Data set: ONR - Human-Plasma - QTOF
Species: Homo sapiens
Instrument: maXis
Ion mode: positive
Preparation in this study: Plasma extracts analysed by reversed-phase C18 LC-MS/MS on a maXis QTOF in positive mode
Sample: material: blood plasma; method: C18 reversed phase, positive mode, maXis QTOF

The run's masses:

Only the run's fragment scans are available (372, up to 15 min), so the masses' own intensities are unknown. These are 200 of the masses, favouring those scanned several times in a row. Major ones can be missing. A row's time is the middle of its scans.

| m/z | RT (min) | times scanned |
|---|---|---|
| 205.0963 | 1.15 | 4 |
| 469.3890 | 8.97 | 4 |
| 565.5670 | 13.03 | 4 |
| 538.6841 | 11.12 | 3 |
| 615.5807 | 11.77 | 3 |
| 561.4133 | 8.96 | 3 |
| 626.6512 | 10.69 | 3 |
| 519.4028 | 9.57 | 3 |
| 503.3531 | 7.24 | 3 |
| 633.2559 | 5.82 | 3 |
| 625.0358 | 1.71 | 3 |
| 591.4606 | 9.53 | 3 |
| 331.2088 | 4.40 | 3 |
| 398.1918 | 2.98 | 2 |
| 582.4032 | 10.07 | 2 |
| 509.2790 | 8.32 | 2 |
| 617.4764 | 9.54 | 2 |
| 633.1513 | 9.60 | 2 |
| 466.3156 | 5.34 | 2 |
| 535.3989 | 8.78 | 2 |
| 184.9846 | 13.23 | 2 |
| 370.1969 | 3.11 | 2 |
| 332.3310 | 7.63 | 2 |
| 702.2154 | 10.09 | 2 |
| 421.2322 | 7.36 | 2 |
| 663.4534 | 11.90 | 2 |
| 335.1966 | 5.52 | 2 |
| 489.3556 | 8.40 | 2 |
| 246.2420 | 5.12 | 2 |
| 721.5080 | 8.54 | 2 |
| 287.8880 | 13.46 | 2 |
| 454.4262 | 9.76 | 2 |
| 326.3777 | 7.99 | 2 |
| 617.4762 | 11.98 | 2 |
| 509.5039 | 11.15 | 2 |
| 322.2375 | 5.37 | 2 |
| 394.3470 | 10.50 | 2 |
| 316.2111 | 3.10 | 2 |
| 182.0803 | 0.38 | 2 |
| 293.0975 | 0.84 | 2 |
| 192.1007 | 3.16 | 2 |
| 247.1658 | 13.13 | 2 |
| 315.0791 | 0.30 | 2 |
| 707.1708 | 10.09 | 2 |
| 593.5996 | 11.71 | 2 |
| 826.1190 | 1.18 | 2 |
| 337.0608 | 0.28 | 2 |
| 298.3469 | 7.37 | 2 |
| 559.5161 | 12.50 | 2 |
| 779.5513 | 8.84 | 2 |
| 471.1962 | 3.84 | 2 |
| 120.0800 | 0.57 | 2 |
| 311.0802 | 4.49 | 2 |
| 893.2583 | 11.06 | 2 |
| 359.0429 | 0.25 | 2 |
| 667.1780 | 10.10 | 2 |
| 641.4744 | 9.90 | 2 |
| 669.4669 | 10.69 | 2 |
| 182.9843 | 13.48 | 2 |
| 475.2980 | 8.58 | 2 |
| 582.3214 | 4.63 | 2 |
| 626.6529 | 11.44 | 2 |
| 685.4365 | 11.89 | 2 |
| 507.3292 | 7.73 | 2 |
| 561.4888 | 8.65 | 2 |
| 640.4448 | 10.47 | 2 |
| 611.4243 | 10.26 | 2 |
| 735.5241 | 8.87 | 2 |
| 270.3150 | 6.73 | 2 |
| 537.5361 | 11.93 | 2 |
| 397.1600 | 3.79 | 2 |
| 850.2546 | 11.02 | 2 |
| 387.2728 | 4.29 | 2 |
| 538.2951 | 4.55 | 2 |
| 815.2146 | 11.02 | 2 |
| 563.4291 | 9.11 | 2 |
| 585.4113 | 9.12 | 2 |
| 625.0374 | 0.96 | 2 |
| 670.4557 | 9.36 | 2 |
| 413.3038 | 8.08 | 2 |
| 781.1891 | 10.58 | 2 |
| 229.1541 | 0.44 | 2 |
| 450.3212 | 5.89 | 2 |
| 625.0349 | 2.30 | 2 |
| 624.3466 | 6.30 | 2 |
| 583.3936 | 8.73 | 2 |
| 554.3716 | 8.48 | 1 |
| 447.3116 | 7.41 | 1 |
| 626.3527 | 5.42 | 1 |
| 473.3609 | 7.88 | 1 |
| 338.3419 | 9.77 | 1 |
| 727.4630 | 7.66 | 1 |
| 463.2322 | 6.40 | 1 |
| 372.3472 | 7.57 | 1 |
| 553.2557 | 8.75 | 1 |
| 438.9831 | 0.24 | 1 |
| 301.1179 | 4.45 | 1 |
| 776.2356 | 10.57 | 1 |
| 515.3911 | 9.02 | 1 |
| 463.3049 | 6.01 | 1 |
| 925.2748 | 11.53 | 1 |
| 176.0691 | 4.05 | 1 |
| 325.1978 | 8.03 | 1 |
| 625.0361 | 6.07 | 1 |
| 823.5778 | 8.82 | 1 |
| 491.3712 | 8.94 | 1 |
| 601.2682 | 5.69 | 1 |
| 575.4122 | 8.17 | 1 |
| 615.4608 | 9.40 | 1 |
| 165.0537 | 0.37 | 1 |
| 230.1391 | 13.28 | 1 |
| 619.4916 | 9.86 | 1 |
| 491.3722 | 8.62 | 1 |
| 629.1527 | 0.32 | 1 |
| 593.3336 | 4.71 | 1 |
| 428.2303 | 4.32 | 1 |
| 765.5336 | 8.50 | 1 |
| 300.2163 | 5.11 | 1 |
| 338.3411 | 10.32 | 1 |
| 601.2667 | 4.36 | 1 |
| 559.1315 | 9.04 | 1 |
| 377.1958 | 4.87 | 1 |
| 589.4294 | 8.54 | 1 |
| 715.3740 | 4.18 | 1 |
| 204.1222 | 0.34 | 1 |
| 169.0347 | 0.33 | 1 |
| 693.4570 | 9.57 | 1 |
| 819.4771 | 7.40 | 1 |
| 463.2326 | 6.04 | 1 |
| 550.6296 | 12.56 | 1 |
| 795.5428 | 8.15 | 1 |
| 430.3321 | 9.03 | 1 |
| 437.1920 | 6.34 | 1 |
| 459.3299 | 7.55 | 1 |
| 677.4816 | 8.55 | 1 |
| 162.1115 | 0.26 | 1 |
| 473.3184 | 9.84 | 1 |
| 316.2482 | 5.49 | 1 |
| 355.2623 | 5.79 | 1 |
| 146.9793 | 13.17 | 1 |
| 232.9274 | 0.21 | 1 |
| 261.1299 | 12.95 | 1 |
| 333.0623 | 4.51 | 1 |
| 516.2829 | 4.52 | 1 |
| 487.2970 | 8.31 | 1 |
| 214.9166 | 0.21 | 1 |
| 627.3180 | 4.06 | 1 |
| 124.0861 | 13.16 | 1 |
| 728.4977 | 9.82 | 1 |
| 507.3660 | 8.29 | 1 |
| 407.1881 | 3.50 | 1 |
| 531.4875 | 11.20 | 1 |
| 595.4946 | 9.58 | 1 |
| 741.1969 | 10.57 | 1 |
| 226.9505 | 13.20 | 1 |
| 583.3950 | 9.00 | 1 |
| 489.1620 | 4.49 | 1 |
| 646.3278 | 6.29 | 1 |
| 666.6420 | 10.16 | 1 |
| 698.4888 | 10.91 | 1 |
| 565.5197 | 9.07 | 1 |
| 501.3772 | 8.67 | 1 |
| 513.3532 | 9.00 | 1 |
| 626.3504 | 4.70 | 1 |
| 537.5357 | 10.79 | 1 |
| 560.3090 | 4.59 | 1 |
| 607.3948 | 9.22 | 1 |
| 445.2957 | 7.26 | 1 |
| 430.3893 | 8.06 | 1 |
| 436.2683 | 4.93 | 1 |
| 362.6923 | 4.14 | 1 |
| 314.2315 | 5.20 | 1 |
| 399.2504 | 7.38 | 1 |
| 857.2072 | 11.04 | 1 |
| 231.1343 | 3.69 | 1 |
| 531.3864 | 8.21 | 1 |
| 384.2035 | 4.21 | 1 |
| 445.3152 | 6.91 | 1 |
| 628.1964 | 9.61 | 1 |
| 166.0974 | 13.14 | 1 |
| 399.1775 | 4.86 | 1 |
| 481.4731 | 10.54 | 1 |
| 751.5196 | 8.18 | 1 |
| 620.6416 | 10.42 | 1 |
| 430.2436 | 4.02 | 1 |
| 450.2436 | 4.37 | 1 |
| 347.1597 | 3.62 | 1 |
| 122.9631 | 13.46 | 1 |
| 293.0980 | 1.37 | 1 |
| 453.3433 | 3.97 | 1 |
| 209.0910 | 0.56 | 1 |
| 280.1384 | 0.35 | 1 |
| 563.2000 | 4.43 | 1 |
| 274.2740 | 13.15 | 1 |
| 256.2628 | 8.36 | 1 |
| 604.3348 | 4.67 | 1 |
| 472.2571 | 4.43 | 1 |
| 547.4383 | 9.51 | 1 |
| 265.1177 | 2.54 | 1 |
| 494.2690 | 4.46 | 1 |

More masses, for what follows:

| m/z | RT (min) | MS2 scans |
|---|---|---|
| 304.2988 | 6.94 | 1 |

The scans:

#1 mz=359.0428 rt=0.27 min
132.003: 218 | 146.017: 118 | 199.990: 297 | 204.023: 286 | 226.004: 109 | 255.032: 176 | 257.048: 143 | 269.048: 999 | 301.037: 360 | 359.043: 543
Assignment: [2M+Na]+ of C5H4N4O3; best candidate, uncertain: Uric acid, O=c1[nH]c(=O)c2[nH]c(O)nc2[nH]1. Another ion of the same compound would help confirm this. Estimated probability 0.64.
Annotated peaks: 199.990 C3H3N3NaO6+ | 269.048 C8H6N8NaO2+ loss of C2H2O4 | 301.037 C8H6N8NaO4+ loss of C2H2O2 | 359.043 precursor

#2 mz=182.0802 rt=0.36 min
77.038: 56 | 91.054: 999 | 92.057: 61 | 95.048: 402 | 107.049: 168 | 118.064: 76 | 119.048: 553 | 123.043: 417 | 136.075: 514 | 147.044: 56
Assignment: Neutral formula C9H11NO3 ([M+H]+); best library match Tyrosine, SMILES c1cc(O)ccc1CC(N)C(=O)O.
Annotated peaks: 77.038 C6H5+ phenyl | 91.054 C7H7+ benzyl/tropylium | 95.048 C6H7O+ from *c1ccc(O)cc1 | 107.049 C7H7O+ hydroxybenzyl | 118.064 C8H8N+ loss of CH2O2 + H2O | 119.048 C8H7O+ loss of CH5NO2 | 123.043 C7H7O2+ loss of C2H5NO | 136.075 C8H10NO+ tyrosine immonium | 147.044 C9H7O2+ loss of H2O + NH3

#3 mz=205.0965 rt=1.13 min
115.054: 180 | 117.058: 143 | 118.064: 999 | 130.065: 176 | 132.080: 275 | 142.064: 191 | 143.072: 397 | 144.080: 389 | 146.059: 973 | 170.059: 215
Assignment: [M+H]+, C11H12N2O2, NC(Cc1c[nH]c2ccccc12)C(=O)O, Tryptophan [level 2].
Annotated peaks: 115.054 C9H7+ loss of C2H6N2O2 | 117.058 C8H7N+• | 118.064 C8H8N+ from *c1c[nH]c2ccccc12 | 130.065 C9H8N+ indolylmethyl (quinolinium) | 132.080 C9H10N+ from *Cc1c[nH]c2ccccc12 | 142.064 C10H8N+ loss of CH5NO2 | 143.072 C10H9N+• | 144.080 C10H10N+ loss of CH3NO2 | 146.059 C9H8NO+ loss of C2H5NO | 170.059 C11H8NO+ loss of H2O + NH3

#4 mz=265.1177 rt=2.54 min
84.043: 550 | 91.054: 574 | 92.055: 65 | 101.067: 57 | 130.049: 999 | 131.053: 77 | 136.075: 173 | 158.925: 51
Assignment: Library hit: Phenylacetylglutamine; C13H16N2O4; [M+H]+; N=C(O)CCC(N=C(O)Cc1ccccc1)C(=O)O.
Annotated peaks: 84.043 C4H6NO+ | 91.054 C7H7+ benzyl/tropylium | 130.049 C5H8NO3+ from *C(CCC(=N)O)C(=O)O | 136.075 C8H10NO+ from *N=C(O)Cc1ccccc1

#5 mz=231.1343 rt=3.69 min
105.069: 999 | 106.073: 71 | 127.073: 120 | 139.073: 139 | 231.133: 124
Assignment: [M+H]+ of C11H14N6; best candidate, uncertain: 2-N-[(2-methylphenyl)methyl]-1,3,5-triazine-2,4,6-triamine, Cc1ccccc1CNc1nc(N)nc(N)n1. Estimated probability 0.51.
Structure candidates for C11H14N6 [M+H]+, most likely first: 0.51 2-N-[(2-methylphenyl)methyl]-1,3,5-triazine-2,4,6-triamine, Cc1ccccc1CNc1nc(N)nc(N)n1 | 0.04 2-N-[(4-methylphenyl)methyl]-1,3,5-triazine-2,4,6-triamine, Cc1ccc(CNc2nc(N)nc(N)n2)cc1 | 0.45 none of these

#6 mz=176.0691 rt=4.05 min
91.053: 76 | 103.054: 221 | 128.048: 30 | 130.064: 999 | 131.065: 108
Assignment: Likely Indole-3-acetic acid, O=C(O)Cc1c[nH]c2ccccc12 (C10H9NO2, [M+H]+). Estimated probability 0.71.
Annotated peaks: 91.053 C7H7+ loss of C3H3NO2 | 103.054 C8H7+ loss of C2H3NO2 | 130.064 C9H8N+ indolylmethyl (quinolinium)
Structure candidates for C10H9NO2 [M+H]+, most likely first: 0.71 Indole-3-acetic acid, O=C(O)Cc1c[nH]c2ccccc12 | 0.29 none of these

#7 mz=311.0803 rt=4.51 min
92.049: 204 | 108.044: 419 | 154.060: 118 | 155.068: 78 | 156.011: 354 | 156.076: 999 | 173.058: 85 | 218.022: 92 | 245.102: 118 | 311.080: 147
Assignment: Likely Sulfadimethoxine, COc1cc(NS(=O)(=O)c2ccc(N)cc2)nc(OC)n1 (C12H14N4O4S, [M+H]+). Estimated probability 0.79.
Annotated peaks: 92.049 C6H6N+ from *c1ccc(N)cc1 | 108.044 C6H6NO+ | 154.060 C6H8N3O2+ from *Nc1cc(OC)nc(OC)n1 | 156.011 C6H6NO2S+ from *S(=O)(=O)c1ccc(N)cc1 | 156.076 C6H10N3O2+ from *Nc1cc(OC)nc(OC)n1 | 218.022 C6H8N3O4S+ from *S(=O)(=O)Nc1cc(OC)nc(OC)n1 | 245.102 C12H13N4O2+ loss of H2O2S | 311.080 precursor
Structure candidates for C12H14N4O4S [M+H]+, most likely first: 0.79 Sulfadimethoxine, COc1cc(NS(=O)(=O)c2ccc(N)cc2)nc(OC)n1 | 0.09 sulphamoprine, COc1cc(OC)nc(NS(=O)(=O)c2ccc(N)cc2)n1 | 0.05 Sulfadoxine, COc1ncnc(NS(=O)(=O)c2ccc(N)cc2)c1OC | 0.07 none of these

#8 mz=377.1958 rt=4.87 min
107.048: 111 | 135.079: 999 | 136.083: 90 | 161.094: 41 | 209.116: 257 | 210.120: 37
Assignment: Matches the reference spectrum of Bisphenol A bis(2,3-dihydroxypropyl) ether. Formula C21H28O6, ion [M+H]+, structure CC(C)(c1ccc(OCC(O)CO)cc1)c1ccc(OCC(O)CO)cc1.
Annotated peaks: 107.048 C7H7O+ | 135.079 C9H11O+ | 161.094 C11H13O+ | 209.116 C12H17O3+ from *C(C)(C)c1ccc(OCC(O)CO)cc1

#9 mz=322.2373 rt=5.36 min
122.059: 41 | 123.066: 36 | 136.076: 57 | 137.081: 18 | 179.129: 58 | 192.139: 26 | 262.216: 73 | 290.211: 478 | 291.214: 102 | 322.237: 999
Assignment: [M+H]+ of C19H31NO3; a weak lead is methyl 12-(5-hydroxy-6-methyl-2-pyridinyl)dodecanoate, COC(=O)CCCCCCCCCCCc1ccc(O)c(C)n1 or something close to it. Estimated probability 0.50.
Annotated peaks: 122.059 C7H8NO+ | 136.076 C8H10NO+ | 179.129 C11H17NO+• | 262.216 C17H28NO+ loss of C2H4O2 | 290.211 C18H28NO2+ loss of CH4O | 322.237 precursor
Structure candidates for C19H31NO3 [M+H]+, most likely first: 0.27 methyl 12-(5-hydroxy-6-methyl-2-pyridinyl)dodecanoate, COC(=O)CCCCCCCCCCCc1ccc(O)c(C)n1 | 0.73 none of these

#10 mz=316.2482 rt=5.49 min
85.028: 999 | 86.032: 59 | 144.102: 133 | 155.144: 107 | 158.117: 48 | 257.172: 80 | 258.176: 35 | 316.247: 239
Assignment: CAR 10:0, C17H33NO4, [M+H]+; acylcarnitine by its class-specific fragments. Branching and the place of the chain on the backbone are not determined.
Annotated peaks: 85.028 C4H5O2+ | 158.117 C8H16NO2+ | 257.172 C14H25O4+ loss of C3H9N | 316.247 precursor

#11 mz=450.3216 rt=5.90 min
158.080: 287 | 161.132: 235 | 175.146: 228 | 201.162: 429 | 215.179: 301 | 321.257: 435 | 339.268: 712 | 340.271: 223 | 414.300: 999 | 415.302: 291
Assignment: C26H43NO5, seen as [M+H]+. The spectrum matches Glycoursodeoxycholic acid, C1(C(C)CCC(=O)NCC(=O)O)CCC2C3C(O)CC4CC(O)CCC4(C)C3CCC12C (MSI level 2). The isomer glycodeoxycholic acid (CC(CCC(=O)NCC(=O)O)C1CCC2C3CCC4CC(O)CCC4(C)C3CC(O)C12C) fits about as well.
Annotated peaks: 158.080 C7H12NO3+ | 161.132 C12H17+ | 175.146 C13H19+ | 201.162 C15H21+ | 215.179 C16H23+ | 321.257 C24H33+ | 339.268 C24H35O+ | 414.300 C26H40NO3+ loss of 2 H2O

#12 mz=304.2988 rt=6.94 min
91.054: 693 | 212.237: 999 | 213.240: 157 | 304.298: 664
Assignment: [M]+ of C21H38N: Benzododecinium, CCCCCCCCCCCC[N+](C)(C)Cc1ccccc1, or an isomer much like it. Estimated probability 0.97. Likely class: Benzene and substituted derivatives.
Annotated peaks: 91.054 C7H7+ | 212.237 C14H30N+ loss of C7H8 | 304.298 precursor

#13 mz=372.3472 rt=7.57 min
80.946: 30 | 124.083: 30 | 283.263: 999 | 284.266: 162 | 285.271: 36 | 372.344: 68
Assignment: [M]+ of C22H46NO3; a weak lead is 2-hexadecanoyloxyethyl-(2-hydroxyethyl)-dimethylazanium, CCCCCCCCCCCCCCCC(=O)OCC[N+](C)(C)CCO or something close to it. Estimated probability 0.63.
Annotated peaks: 283.263 C18H35O2+ loss of C4H11NO | 372.344 precursor

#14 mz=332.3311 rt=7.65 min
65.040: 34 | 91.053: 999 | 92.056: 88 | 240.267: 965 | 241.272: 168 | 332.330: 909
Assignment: [M]+ of C23H42N: Benzyl-dimethyl-tetradecylammonium, CCCCCCCCCCCCCC[N+](C)(C)Cc1ccccc1, or an isomer much like it. Estimated probability 0.97.
Annotated peaks: 91.053 C7H7+ | 240.267 C16H34N+ loss of C7H8 | 332.330 precursor

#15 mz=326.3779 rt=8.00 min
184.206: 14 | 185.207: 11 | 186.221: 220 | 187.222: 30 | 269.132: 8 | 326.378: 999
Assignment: [M]+ of C22H48N: Didecyl-dimethylammonium, CCCCCCCCCC[N+](C)(C)CCCCCCCCCC, or an isomer much like it. Estimated probability 0.96. Likely class: Organonitrogen compounds.
Annotated peaks: 184.206 C12H26N+ | 186.221 C12H28N+ | 326.378 precursor

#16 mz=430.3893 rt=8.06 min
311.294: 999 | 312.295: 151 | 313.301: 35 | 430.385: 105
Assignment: [M]+ of C25H52NO4; a weak lead is bis(2-hydroxyethyl)-methyl-(2-octadecanoyloxyethyl)azanium, CCCCCCCCCCCCCCCCCC(=O)OCC[N+](C)(CCO)CCO or something close to it. Estimated probability 0.62.
Annotated peaks: 311.294 C20H39O2+ | 430.385 precursor

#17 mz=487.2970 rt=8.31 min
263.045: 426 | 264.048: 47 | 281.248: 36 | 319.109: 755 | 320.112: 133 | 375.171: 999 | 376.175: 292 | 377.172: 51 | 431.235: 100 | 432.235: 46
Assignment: [M+H]+ of C29H43O4P; best candidate, uncertain: CC(C)(C)c1cc2c(c(C(C)(C)C)c1)OP(=O)(O)Oc1c(cc(C(C)(C)C)cc1C(C)(C)C)C2. Estimated probability 0.58.
Annotated peaks: 319.109 C17H20O4P+ | 375.171 C21H28O4P+
Structure candidates for C29H43O4P [M+H]+, most likely first: 0.58 CC(C)(C)c1cc2c(c(C(C)(C)C)c1)OP(=O)(O)Oc1c(cc(C(C)(C)C)cc1C(C)(C)C)C2 | 0.42 none of these

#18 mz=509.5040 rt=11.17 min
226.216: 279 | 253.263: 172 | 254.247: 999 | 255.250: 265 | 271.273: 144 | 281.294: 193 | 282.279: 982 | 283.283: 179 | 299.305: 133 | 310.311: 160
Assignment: [M+H]+ of C32H64N2O2; a weak lead is N-[2-(tetradecanoylamino)ethyl]hexadecanamide, CCCCCCCCCCCCCCCC(=O)NCCNC(=O)CCCCCCCCCCCCC or something close to it. Estimated probability 0.50.
Annotated peaks: 226.216 C14H28NO+ | 253.263 C16H33N2+ | 254.247 C16H32NO+ | 271.273 C16H35N2O+ | 281.294 C18H37N2+ | 282.279 C18H36NO+ | 299.305 C18H39N2O+ | 310.311 C20H40NO+

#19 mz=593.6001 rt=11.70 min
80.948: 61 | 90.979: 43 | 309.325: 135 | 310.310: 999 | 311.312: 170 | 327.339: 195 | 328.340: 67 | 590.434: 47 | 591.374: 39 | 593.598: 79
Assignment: [M+H]+ of C38H76N2O2; a weak lead is CCCCCCCCCCCCCCCCCC(=O)NCCNC(=O)CCCCCCCCCCCCCCCCC or something close to it. A better scan would help confirm this. Estimated probability 0.62.
Annotated peaks: 309.325 C20H41N2+ | 310.310 C20H40NO+ | 593.598 precursor

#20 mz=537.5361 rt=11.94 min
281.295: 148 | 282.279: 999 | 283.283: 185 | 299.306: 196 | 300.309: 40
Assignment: [M+H]+ of C34H68N2O2; a weak lead is N-[2-(hexadecanoylamino)ethyl]hexadecanamide, CCCCCCCCCCCCCCCC(=O)NCCNC(=O)CCCCCCCCCCCCCCC or something close to it. Estimated probability 0.68.
Annotated peaks: 281.295 C18H37N2+ | 282.279 C18H36NO+ | 299.306 C18H39N2O+

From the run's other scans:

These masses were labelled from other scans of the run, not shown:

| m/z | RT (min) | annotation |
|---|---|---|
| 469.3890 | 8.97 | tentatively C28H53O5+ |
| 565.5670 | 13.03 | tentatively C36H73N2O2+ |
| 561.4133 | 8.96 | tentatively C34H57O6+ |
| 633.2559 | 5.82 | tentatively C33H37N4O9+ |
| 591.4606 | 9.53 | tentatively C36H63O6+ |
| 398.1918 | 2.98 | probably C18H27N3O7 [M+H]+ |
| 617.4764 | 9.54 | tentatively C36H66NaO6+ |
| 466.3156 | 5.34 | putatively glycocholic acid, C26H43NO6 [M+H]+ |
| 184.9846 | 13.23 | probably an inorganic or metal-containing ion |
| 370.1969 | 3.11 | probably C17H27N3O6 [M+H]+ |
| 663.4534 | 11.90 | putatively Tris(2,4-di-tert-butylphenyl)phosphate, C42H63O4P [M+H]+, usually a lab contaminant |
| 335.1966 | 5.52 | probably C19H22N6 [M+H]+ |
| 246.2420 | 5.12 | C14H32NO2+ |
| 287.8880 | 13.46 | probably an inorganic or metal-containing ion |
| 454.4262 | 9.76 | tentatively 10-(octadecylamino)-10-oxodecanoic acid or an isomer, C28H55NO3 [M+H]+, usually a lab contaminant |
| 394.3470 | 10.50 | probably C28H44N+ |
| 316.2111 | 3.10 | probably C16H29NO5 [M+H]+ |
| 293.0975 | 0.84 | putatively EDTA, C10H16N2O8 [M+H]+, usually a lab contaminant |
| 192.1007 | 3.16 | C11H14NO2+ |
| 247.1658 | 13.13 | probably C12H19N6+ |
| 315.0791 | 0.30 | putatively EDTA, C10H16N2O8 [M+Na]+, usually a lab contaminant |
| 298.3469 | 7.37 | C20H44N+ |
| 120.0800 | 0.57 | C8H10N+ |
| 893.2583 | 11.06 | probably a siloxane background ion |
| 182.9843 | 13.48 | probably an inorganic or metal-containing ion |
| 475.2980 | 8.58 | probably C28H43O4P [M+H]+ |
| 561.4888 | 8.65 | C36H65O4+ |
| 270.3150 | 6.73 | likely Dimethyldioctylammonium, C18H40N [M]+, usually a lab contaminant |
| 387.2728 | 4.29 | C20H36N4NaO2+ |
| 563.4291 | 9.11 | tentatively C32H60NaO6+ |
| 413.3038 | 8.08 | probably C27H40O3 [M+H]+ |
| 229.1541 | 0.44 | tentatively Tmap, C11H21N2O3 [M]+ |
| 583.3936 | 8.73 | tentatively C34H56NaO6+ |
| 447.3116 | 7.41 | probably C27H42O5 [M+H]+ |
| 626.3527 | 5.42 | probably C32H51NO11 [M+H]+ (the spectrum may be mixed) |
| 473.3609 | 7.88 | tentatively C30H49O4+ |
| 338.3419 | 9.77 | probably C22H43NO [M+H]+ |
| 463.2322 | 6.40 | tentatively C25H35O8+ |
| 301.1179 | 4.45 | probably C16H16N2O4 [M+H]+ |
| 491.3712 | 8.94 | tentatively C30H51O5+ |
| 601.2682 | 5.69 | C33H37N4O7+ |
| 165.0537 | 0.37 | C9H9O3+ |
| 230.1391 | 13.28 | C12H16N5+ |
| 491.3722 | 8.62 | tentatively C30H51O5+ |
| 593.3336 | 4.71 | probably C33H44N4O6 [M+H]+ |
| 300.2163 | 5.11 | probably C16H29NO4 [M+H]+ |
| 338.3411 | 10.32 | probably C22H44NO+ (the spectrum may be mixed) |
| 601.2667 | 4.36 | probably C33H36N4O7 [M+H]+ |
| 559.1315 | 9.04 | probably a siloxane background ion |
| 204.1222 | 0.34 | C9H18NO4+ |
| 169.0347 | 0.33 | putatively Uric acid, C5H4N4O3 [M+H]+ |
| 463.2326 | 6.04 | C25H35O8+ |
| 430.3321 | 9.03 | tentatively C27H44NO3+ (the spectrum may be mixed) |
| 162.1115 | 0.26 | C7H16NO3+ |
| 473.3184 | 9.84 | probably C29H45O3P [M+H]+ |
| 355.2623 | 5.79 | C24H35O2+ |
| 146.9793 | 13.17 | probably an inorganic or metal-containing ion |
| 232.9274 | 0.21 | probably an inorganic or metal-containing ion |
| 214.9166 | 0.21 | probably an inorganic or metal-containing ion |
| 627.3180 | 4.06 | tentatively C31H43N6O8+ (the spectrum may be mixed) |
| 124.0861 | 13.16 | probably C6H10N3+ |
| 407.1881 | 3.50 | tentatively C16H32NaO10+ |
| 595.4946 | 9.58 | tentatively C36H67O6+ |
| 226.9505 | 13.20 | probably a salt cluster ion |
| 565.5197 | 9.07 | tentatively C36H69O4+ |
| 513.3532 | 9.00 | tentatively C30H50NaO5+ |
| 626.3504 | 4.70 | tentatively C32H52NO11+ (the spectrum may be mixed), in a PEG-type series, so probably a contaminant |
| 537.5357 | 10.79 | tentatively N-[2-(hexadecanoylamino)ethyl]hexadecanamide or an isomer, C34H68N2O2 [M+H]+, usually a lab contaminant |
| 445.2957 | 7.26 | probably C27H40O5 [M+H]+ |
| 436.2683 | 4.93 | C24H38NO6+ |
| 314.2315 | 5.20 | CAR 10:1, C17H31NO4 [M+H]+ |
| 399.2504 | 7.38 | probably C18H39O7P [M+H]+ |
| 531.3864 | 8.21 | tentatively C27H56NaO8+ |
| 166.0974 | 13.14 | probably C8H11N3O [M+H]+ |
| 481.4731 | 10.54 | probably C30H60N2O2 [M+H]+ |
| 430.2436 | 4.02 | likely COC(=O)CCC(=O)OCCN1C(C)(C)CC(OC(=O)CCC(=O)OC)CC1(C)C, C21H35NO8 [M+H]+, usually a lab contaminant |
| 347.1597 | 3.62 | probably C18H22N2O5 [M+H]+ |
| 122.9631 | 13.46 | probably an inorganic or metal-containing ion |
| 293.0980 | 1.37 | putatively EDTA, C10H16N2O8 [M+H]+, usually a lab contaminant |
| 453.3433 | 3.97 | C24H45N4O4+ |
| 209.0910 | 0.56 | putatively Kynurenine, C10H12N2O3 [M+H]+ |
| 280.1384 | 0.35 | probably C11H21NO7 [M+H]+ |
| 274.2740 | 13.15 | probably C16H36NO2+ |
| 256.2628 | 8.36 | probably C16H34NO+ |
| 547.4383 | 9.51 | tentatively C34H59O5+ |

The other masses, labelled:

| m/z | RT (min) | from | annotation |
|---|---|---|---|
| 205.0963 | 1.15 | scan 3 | putatively Tryptophan, C11H12N2O2 [M+H]+ |
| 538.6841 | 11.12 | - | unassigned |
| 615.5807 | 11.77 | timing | probably [M+Na]+ of the molecule that gives 593.5996 (C38H76N2O2), usually a lab contaminant |
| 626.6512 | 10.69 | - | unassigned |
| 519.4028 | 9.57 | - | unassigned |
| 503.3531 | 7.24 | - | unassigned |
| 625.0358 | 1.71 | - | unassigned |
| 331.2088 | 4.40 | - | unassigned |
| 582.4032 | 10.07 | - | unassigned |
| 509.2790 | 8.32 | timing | probably [M+Na]+ of the molecule that gives 487.2970 (C29H43O4P), usually a lab contaminant |
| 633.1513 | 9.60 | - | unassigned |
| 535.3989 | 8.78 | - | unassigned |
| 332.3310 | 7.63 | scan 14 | Benzyl-dimethyl-tetradecylammonium or an isomer, C23H42N [M]+, usually a lab contaminant |
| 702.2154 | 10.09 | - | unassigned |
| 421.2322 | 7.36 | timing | probably [M+Na]+ of the molecule that gives 399.2504 (C18H39O7P) |
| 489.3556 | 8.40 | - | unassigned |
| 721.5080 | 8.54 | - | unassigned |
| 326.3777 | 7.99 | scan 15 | Didecyl-dimethylammonium or an isomer, C22H48N [M]+, usually a lab contaminant |
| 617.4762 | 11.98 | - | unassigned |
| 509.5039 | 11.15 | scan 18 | tentatively N-[2-(tetradecanoylamino)ethyl]hexadecanamide or an isomer, C32H64N2O2 [M+H]+, usually a lab contaminant |
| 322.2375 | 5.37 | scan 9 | tentatively methyl 12-(5-hydroxy-6-methyl-2-pyridinyl)dodecanoate or an isomer, C19H31NO3 [M+H]+ |
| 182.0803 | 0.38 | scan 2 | putatively Tyrosine, C9H11NO3 [M+H]+ |
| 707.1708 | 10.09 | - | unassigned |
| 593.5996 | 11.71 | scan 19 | tentatively CCCCCCCCCCCCCCCCCC(=O)NCCNC(=O)CCCCCCCCCCCCCCCCC or an isomer, C38H76N2O2 [M+H]+, usually a lab contaminant |
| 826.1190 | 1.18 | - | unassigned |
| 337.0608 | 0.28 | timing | probably [M+2Na-H]+ of the molecule that gives 315.0791 (putatively EDTA), usually a lab contaminant |
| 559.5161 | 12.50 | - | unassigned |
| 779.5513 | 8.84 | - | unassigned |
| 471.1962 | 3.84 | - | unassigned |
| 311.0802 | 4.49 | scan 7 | likely Sulfadimethoxine, C12H14N4O4S [M+H]+, often an added standard |
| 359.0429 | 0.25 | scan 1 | tentatively Uric acid, C5H4N4O3 [2M+Na]+ |
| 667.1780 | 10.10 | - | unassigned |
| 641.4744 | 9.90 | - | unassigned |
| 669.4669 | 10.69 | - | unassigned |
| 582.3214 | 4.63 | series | probably a PEG-type polymer or detergent, one of a series with steps of C2H4O |
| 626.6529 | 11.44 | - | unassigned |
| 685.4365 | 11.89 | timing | probably [M+Na]+ of the molecule that gives 663.4534 (putatively Tris(2,4-di-tert-butylphenyl)phosphate), usually a lab contaminant |
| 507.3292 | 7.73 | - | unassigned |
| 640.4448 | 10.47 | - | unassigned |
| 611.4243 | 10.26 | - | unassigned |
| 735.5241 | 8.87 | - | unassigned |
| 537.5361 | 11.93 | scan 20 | tentatively N-[2-(hexadecanoylamino)ethyl]hexadecanamide or an isomer, C34H68N2O2 [M+H]+, usually a lab contaminant |
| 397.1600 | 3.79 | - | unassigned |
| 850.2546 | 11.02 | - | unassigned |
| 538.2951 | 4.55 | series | probably a PEG-type polymer or detergent, one of a series with steps of C2H4O |
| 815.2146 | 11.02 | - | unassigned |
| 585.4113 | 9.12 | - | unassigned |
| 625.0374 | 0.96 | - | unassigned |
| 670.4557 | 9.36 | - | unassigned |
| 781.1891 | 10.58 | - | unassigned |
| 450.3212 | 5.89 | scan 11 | putatively Glycoursodeoxycholic acid or an isomer, C26H43NO5 [M+H]+ |
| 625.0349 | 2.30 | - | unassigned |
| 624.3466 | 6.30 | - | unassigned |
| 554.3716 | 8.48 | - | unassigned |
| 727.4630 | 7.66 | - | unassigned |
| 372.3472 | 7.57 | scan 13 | tentatively 2-hexadecanoyloxyethyl-(2-hydroxyethyl)-dimethylazanium or an isomer, C22H46NO3 [M]+ |
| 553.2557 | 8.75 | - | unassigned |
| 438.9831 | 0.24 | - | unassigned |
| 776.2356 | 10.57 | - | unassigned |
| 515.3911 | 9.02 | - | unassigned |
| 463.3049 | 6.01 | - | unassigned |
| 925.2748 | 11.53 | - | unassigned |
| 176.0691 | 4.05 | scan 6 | likely Indole-3-acetic acid, C10H9NO2 [M+H]+ |
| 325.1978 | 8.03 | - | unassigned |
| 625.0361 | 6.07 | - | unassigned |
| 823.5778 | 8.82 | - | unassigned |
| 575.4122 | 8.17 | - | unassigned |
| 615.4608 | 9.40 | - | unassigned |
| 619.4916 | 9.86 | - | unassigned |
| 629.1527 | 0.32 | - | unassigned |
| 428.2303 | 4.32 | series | probably a PEG-type polymer or detergent, one of a series with steps of C2H4O |
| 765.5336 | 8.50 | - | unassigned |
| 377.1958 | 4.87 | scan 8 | putatively Bisphenol A bis(2,3-dihydroxypropyl) ether, C21H28O6 [M+H]+, usually a lab contaminant |
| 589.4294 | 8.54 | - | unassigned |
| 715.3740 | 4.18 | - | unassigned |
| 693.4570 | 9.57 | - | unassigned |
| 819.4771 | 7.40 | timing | probably [2M+Na]+ of the molecule that gives 399.2504 (C18H39O7P) |
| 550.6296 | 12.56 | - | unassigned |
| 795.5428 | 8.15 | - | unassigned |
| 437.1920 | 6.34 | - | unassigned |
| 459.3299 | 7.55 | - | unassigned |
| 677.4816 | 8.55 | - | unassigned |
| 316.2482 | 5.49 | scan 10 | CAR 10:0, C17H33NO4 [M+H]+ |
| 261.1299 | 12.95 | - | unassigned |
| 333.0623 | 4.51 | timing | probably [M+Na]+ of the molecule that gives 311.0802 (likely Sulfadimethoxine), often an added standard |
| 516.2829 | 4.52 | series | probably a PEG-type polymer or detergent, one of a series with steps of C2H4O |
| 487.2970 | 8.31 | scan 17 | tentatively CC(C)(C)c1cc2c(c(C(C)(C)C)c1)OP(=O)(O)Oc1c(cc(C(C)(C)C)cc1C(C)(C)C)C2, C29H43O4P [M+H]+, usually a lab contaminant |
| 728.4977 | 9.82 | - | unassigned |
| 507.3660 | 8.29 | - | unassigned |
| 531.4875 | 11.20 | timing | probably [M+Na]+ of the molecule that gives 509.5039 (C32H64N2O2), usually a lab contaminant |
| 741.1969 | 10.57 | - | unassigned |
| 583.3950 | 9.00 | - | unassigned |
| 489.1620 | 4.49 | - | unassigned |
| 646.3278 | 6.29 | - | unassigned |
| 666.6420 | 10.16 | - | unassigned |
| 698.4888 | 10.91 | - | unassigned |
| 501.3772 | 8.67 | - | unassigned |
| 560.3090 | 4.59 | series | probably a PEG-type polymer or detergent, one of a series with steps of C2H4O |
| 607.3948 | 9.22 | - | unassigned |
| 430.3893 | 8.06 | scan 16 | tentatively bis(2-hydroxyethyl)-methyl-(2-octadecanoyloxyethyl)azanium or an isomer, C25H52NO4 [M]+, usually a lab contaminant |
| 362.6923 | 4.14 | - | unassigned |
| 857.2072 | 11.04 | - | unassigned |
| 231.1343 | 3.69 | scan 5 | tentatively 2-N-[(2-methylphenyl)methyl]-1,3,5-triazine-2,4,6-triamine, C11H14N6 [M+H]+ |
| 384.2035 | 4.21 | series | probably a PEG-type polymer or detergent, one of a series with steps of C2H4O |
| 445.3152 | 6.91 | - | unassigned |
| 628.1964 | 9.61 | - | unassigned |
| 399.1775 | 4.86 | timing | probably [M+Na]+ of the molecule that gives 377.1958 (putatively Bisphenol A bis(2,3-dihydroxypropyl) ether), usually a lab contaminant |
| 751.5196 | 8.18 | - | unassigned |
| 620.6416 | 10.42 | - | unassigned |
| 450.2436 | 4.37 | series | probably a PEG-type polymer or detergent, one of a series with steps of C2H4O |
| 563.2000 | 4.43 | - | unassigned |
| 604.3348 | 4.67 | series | probably a PEG-type polymer or detergent, one of a series with steps of C2H4O |
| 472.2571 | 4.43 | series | probably a PEG-type polymer or detergent, one of a series with steps of C2H4O |
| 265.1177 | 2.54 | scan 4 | putatively Phenylacetylglutamine, C13H16N2O4 [M+H]+ |
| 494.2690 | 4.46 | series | probably a PEG-type polymer or detergent, one of a series with steps of C2H4O |
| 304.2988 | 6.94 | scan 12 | Benzododecinium or an isomer, C21H38N [M]+, usually a lab contaminant |

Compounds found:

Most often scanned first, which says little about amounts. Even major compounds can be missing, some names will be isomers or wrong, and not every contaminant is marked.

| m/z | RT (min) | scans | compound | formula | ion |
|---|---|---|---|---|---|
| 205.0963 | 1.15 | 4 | putatively Tryptophan | C11H12N2O2 | [M+H]+ |
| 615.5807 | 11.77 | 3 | tentatively CCCCCCCCCCCCCCCCCC(=O)NCCNC(=O)CCCCCCCCCCCCCCCCC or an isomer, usually a lab contaminant | C38H76N2O2 | probably [M+Na]+ |
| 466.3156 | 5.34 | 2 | putatively glycocholic acid | C26H43NO6 | [M+H]+ |
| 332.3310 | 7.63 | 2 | Benzyl-dimethyl-tetradecylammonium or an isomer, usually a lab contaminant | C23H42N | [M]+ |
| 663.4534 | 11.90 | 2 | putatively Tris(2,4-di-tert-butylphenyl)phosphate, usually a lab contaminant | C42H63O4P | [M+H]+ |
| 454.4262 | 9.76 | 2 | tentatively 10-(octadecylamino)-10-oxodecanoic acid or an isomer, usually a lab contaminant | C28H55NO3 | [M+H]+ |
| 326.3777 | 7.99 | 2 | Didecyl-dimethylammonium or an isomer, usually a lab contaminant | C22H48N | [M]+ |
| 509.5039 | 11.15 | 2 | tentatively N-[2-(tetradecanoylamino)ethyl]hexadecanamide or an isomer, usually a lab contaminant | C32H64N2O2 | [M+H]+ |
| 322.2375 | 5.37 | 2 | tentatively methyl 12-(5-hydroxy-6-methyl-2-pyridinyl)dodecanoate or an isomer | C19H31NO3 | [M+H]+ |
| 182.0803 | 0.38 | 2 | putatively Tyrosine | C9H11NO3 | [M+H]+ |
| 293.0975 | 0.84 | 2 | putatively EDTA, usually a lab contaminant | C10H16N2O8 | [M+H]+ |
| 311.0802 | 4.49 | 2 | likely Sulfadimethoxine, often an added standard | C12H14N4O4S | [M+H]+ |
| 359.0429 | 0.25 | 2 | tentatively Uric acid | C5H4N4O3 | [2M+Na]+ |
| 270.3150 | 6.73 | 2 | likely Dimethyldioctylammonium, usually a lab contaminant | C18H40N | [M]+ |
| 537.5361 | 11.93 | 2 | tentatively N-[2-(hexadecanoylamino)ethyl]hexadecanamide or an isomer, usually a lab contaminant | C34H68N2O2 | [M+H]+ |
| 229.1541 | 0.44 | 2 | tentatively Tmap | C11H21N2O3 | [M]+ |
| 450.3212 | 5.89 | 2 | putatively Glycoursodeoxycholic acid or an isomer | C26H43NO5 | [M+H]+ |
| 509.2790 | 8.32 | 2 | tentatively CC(C)(C)c1cc2c(c(C(C)(C)C)c1)OP(=O)(O)Oc1c(cc(C(C)(C)C)cc1C(C)(C)C)C2, usually a lab contaminant | C29H43O4P | probably [M+Na]+ |
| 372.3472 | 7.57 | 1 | tentatively 2-hexadecanoyloxyethyl-(2-hydroxyethyl)-dimethylazanium or an isomer | C22H46NO3 | [M]+ |
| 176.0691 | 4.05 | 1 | likely Indole-3-acetic acid | C10H9NO2 | [M+H]+ |
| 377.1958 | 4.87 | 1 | putatively Bisphenol A bis(2,3-dihydroxypropyl) ether, usually a lab contaminant | C21H28O6 | [M+H]+ |
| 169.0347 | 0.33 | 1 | putatively Uric acid | C5H4N4O3 | [M+H]+ |
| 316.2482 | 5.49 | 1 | CAR 10:0 | C17H33NO4 | [M+H]+ |
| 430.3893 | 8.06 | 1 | tentatively bis(2-hydroxyethyl)-methyl-(2-octadecanoyloxyethyl)azanium or an isomer, usually a lab contaminant | C25H52NO4 | [M]+ |
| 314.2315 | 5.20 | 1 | CAR 10:1 | C17H31NO4 | [M+H]+ |
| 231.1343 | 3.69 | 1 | tentatively 2-N-[(2-methylphenyl)methyl]-1,3,5-triazine-2,4,6-triamine | C11H14N6 | [M+H]+ |
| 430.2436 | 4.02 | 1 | likely COC(=O)CCC(=O)OCCN1C(C)(C)CC(OC(=O)CCC(=O)OC)CC1(C)C, usually a lab contaminant | C21H35NO8 | [M+H]+ |
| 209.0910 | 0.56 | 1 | putatively Kynurenine | C10H12N2O3 | [M+H]+ |
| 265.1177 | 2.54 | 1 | putatively Phenylacetylglutamine | C13H16N2O4 | [M+H]+ |
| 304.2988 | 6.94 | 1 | Benzododecinium or an isomer, usually a lab contaminant | C21H38N | [M]+ |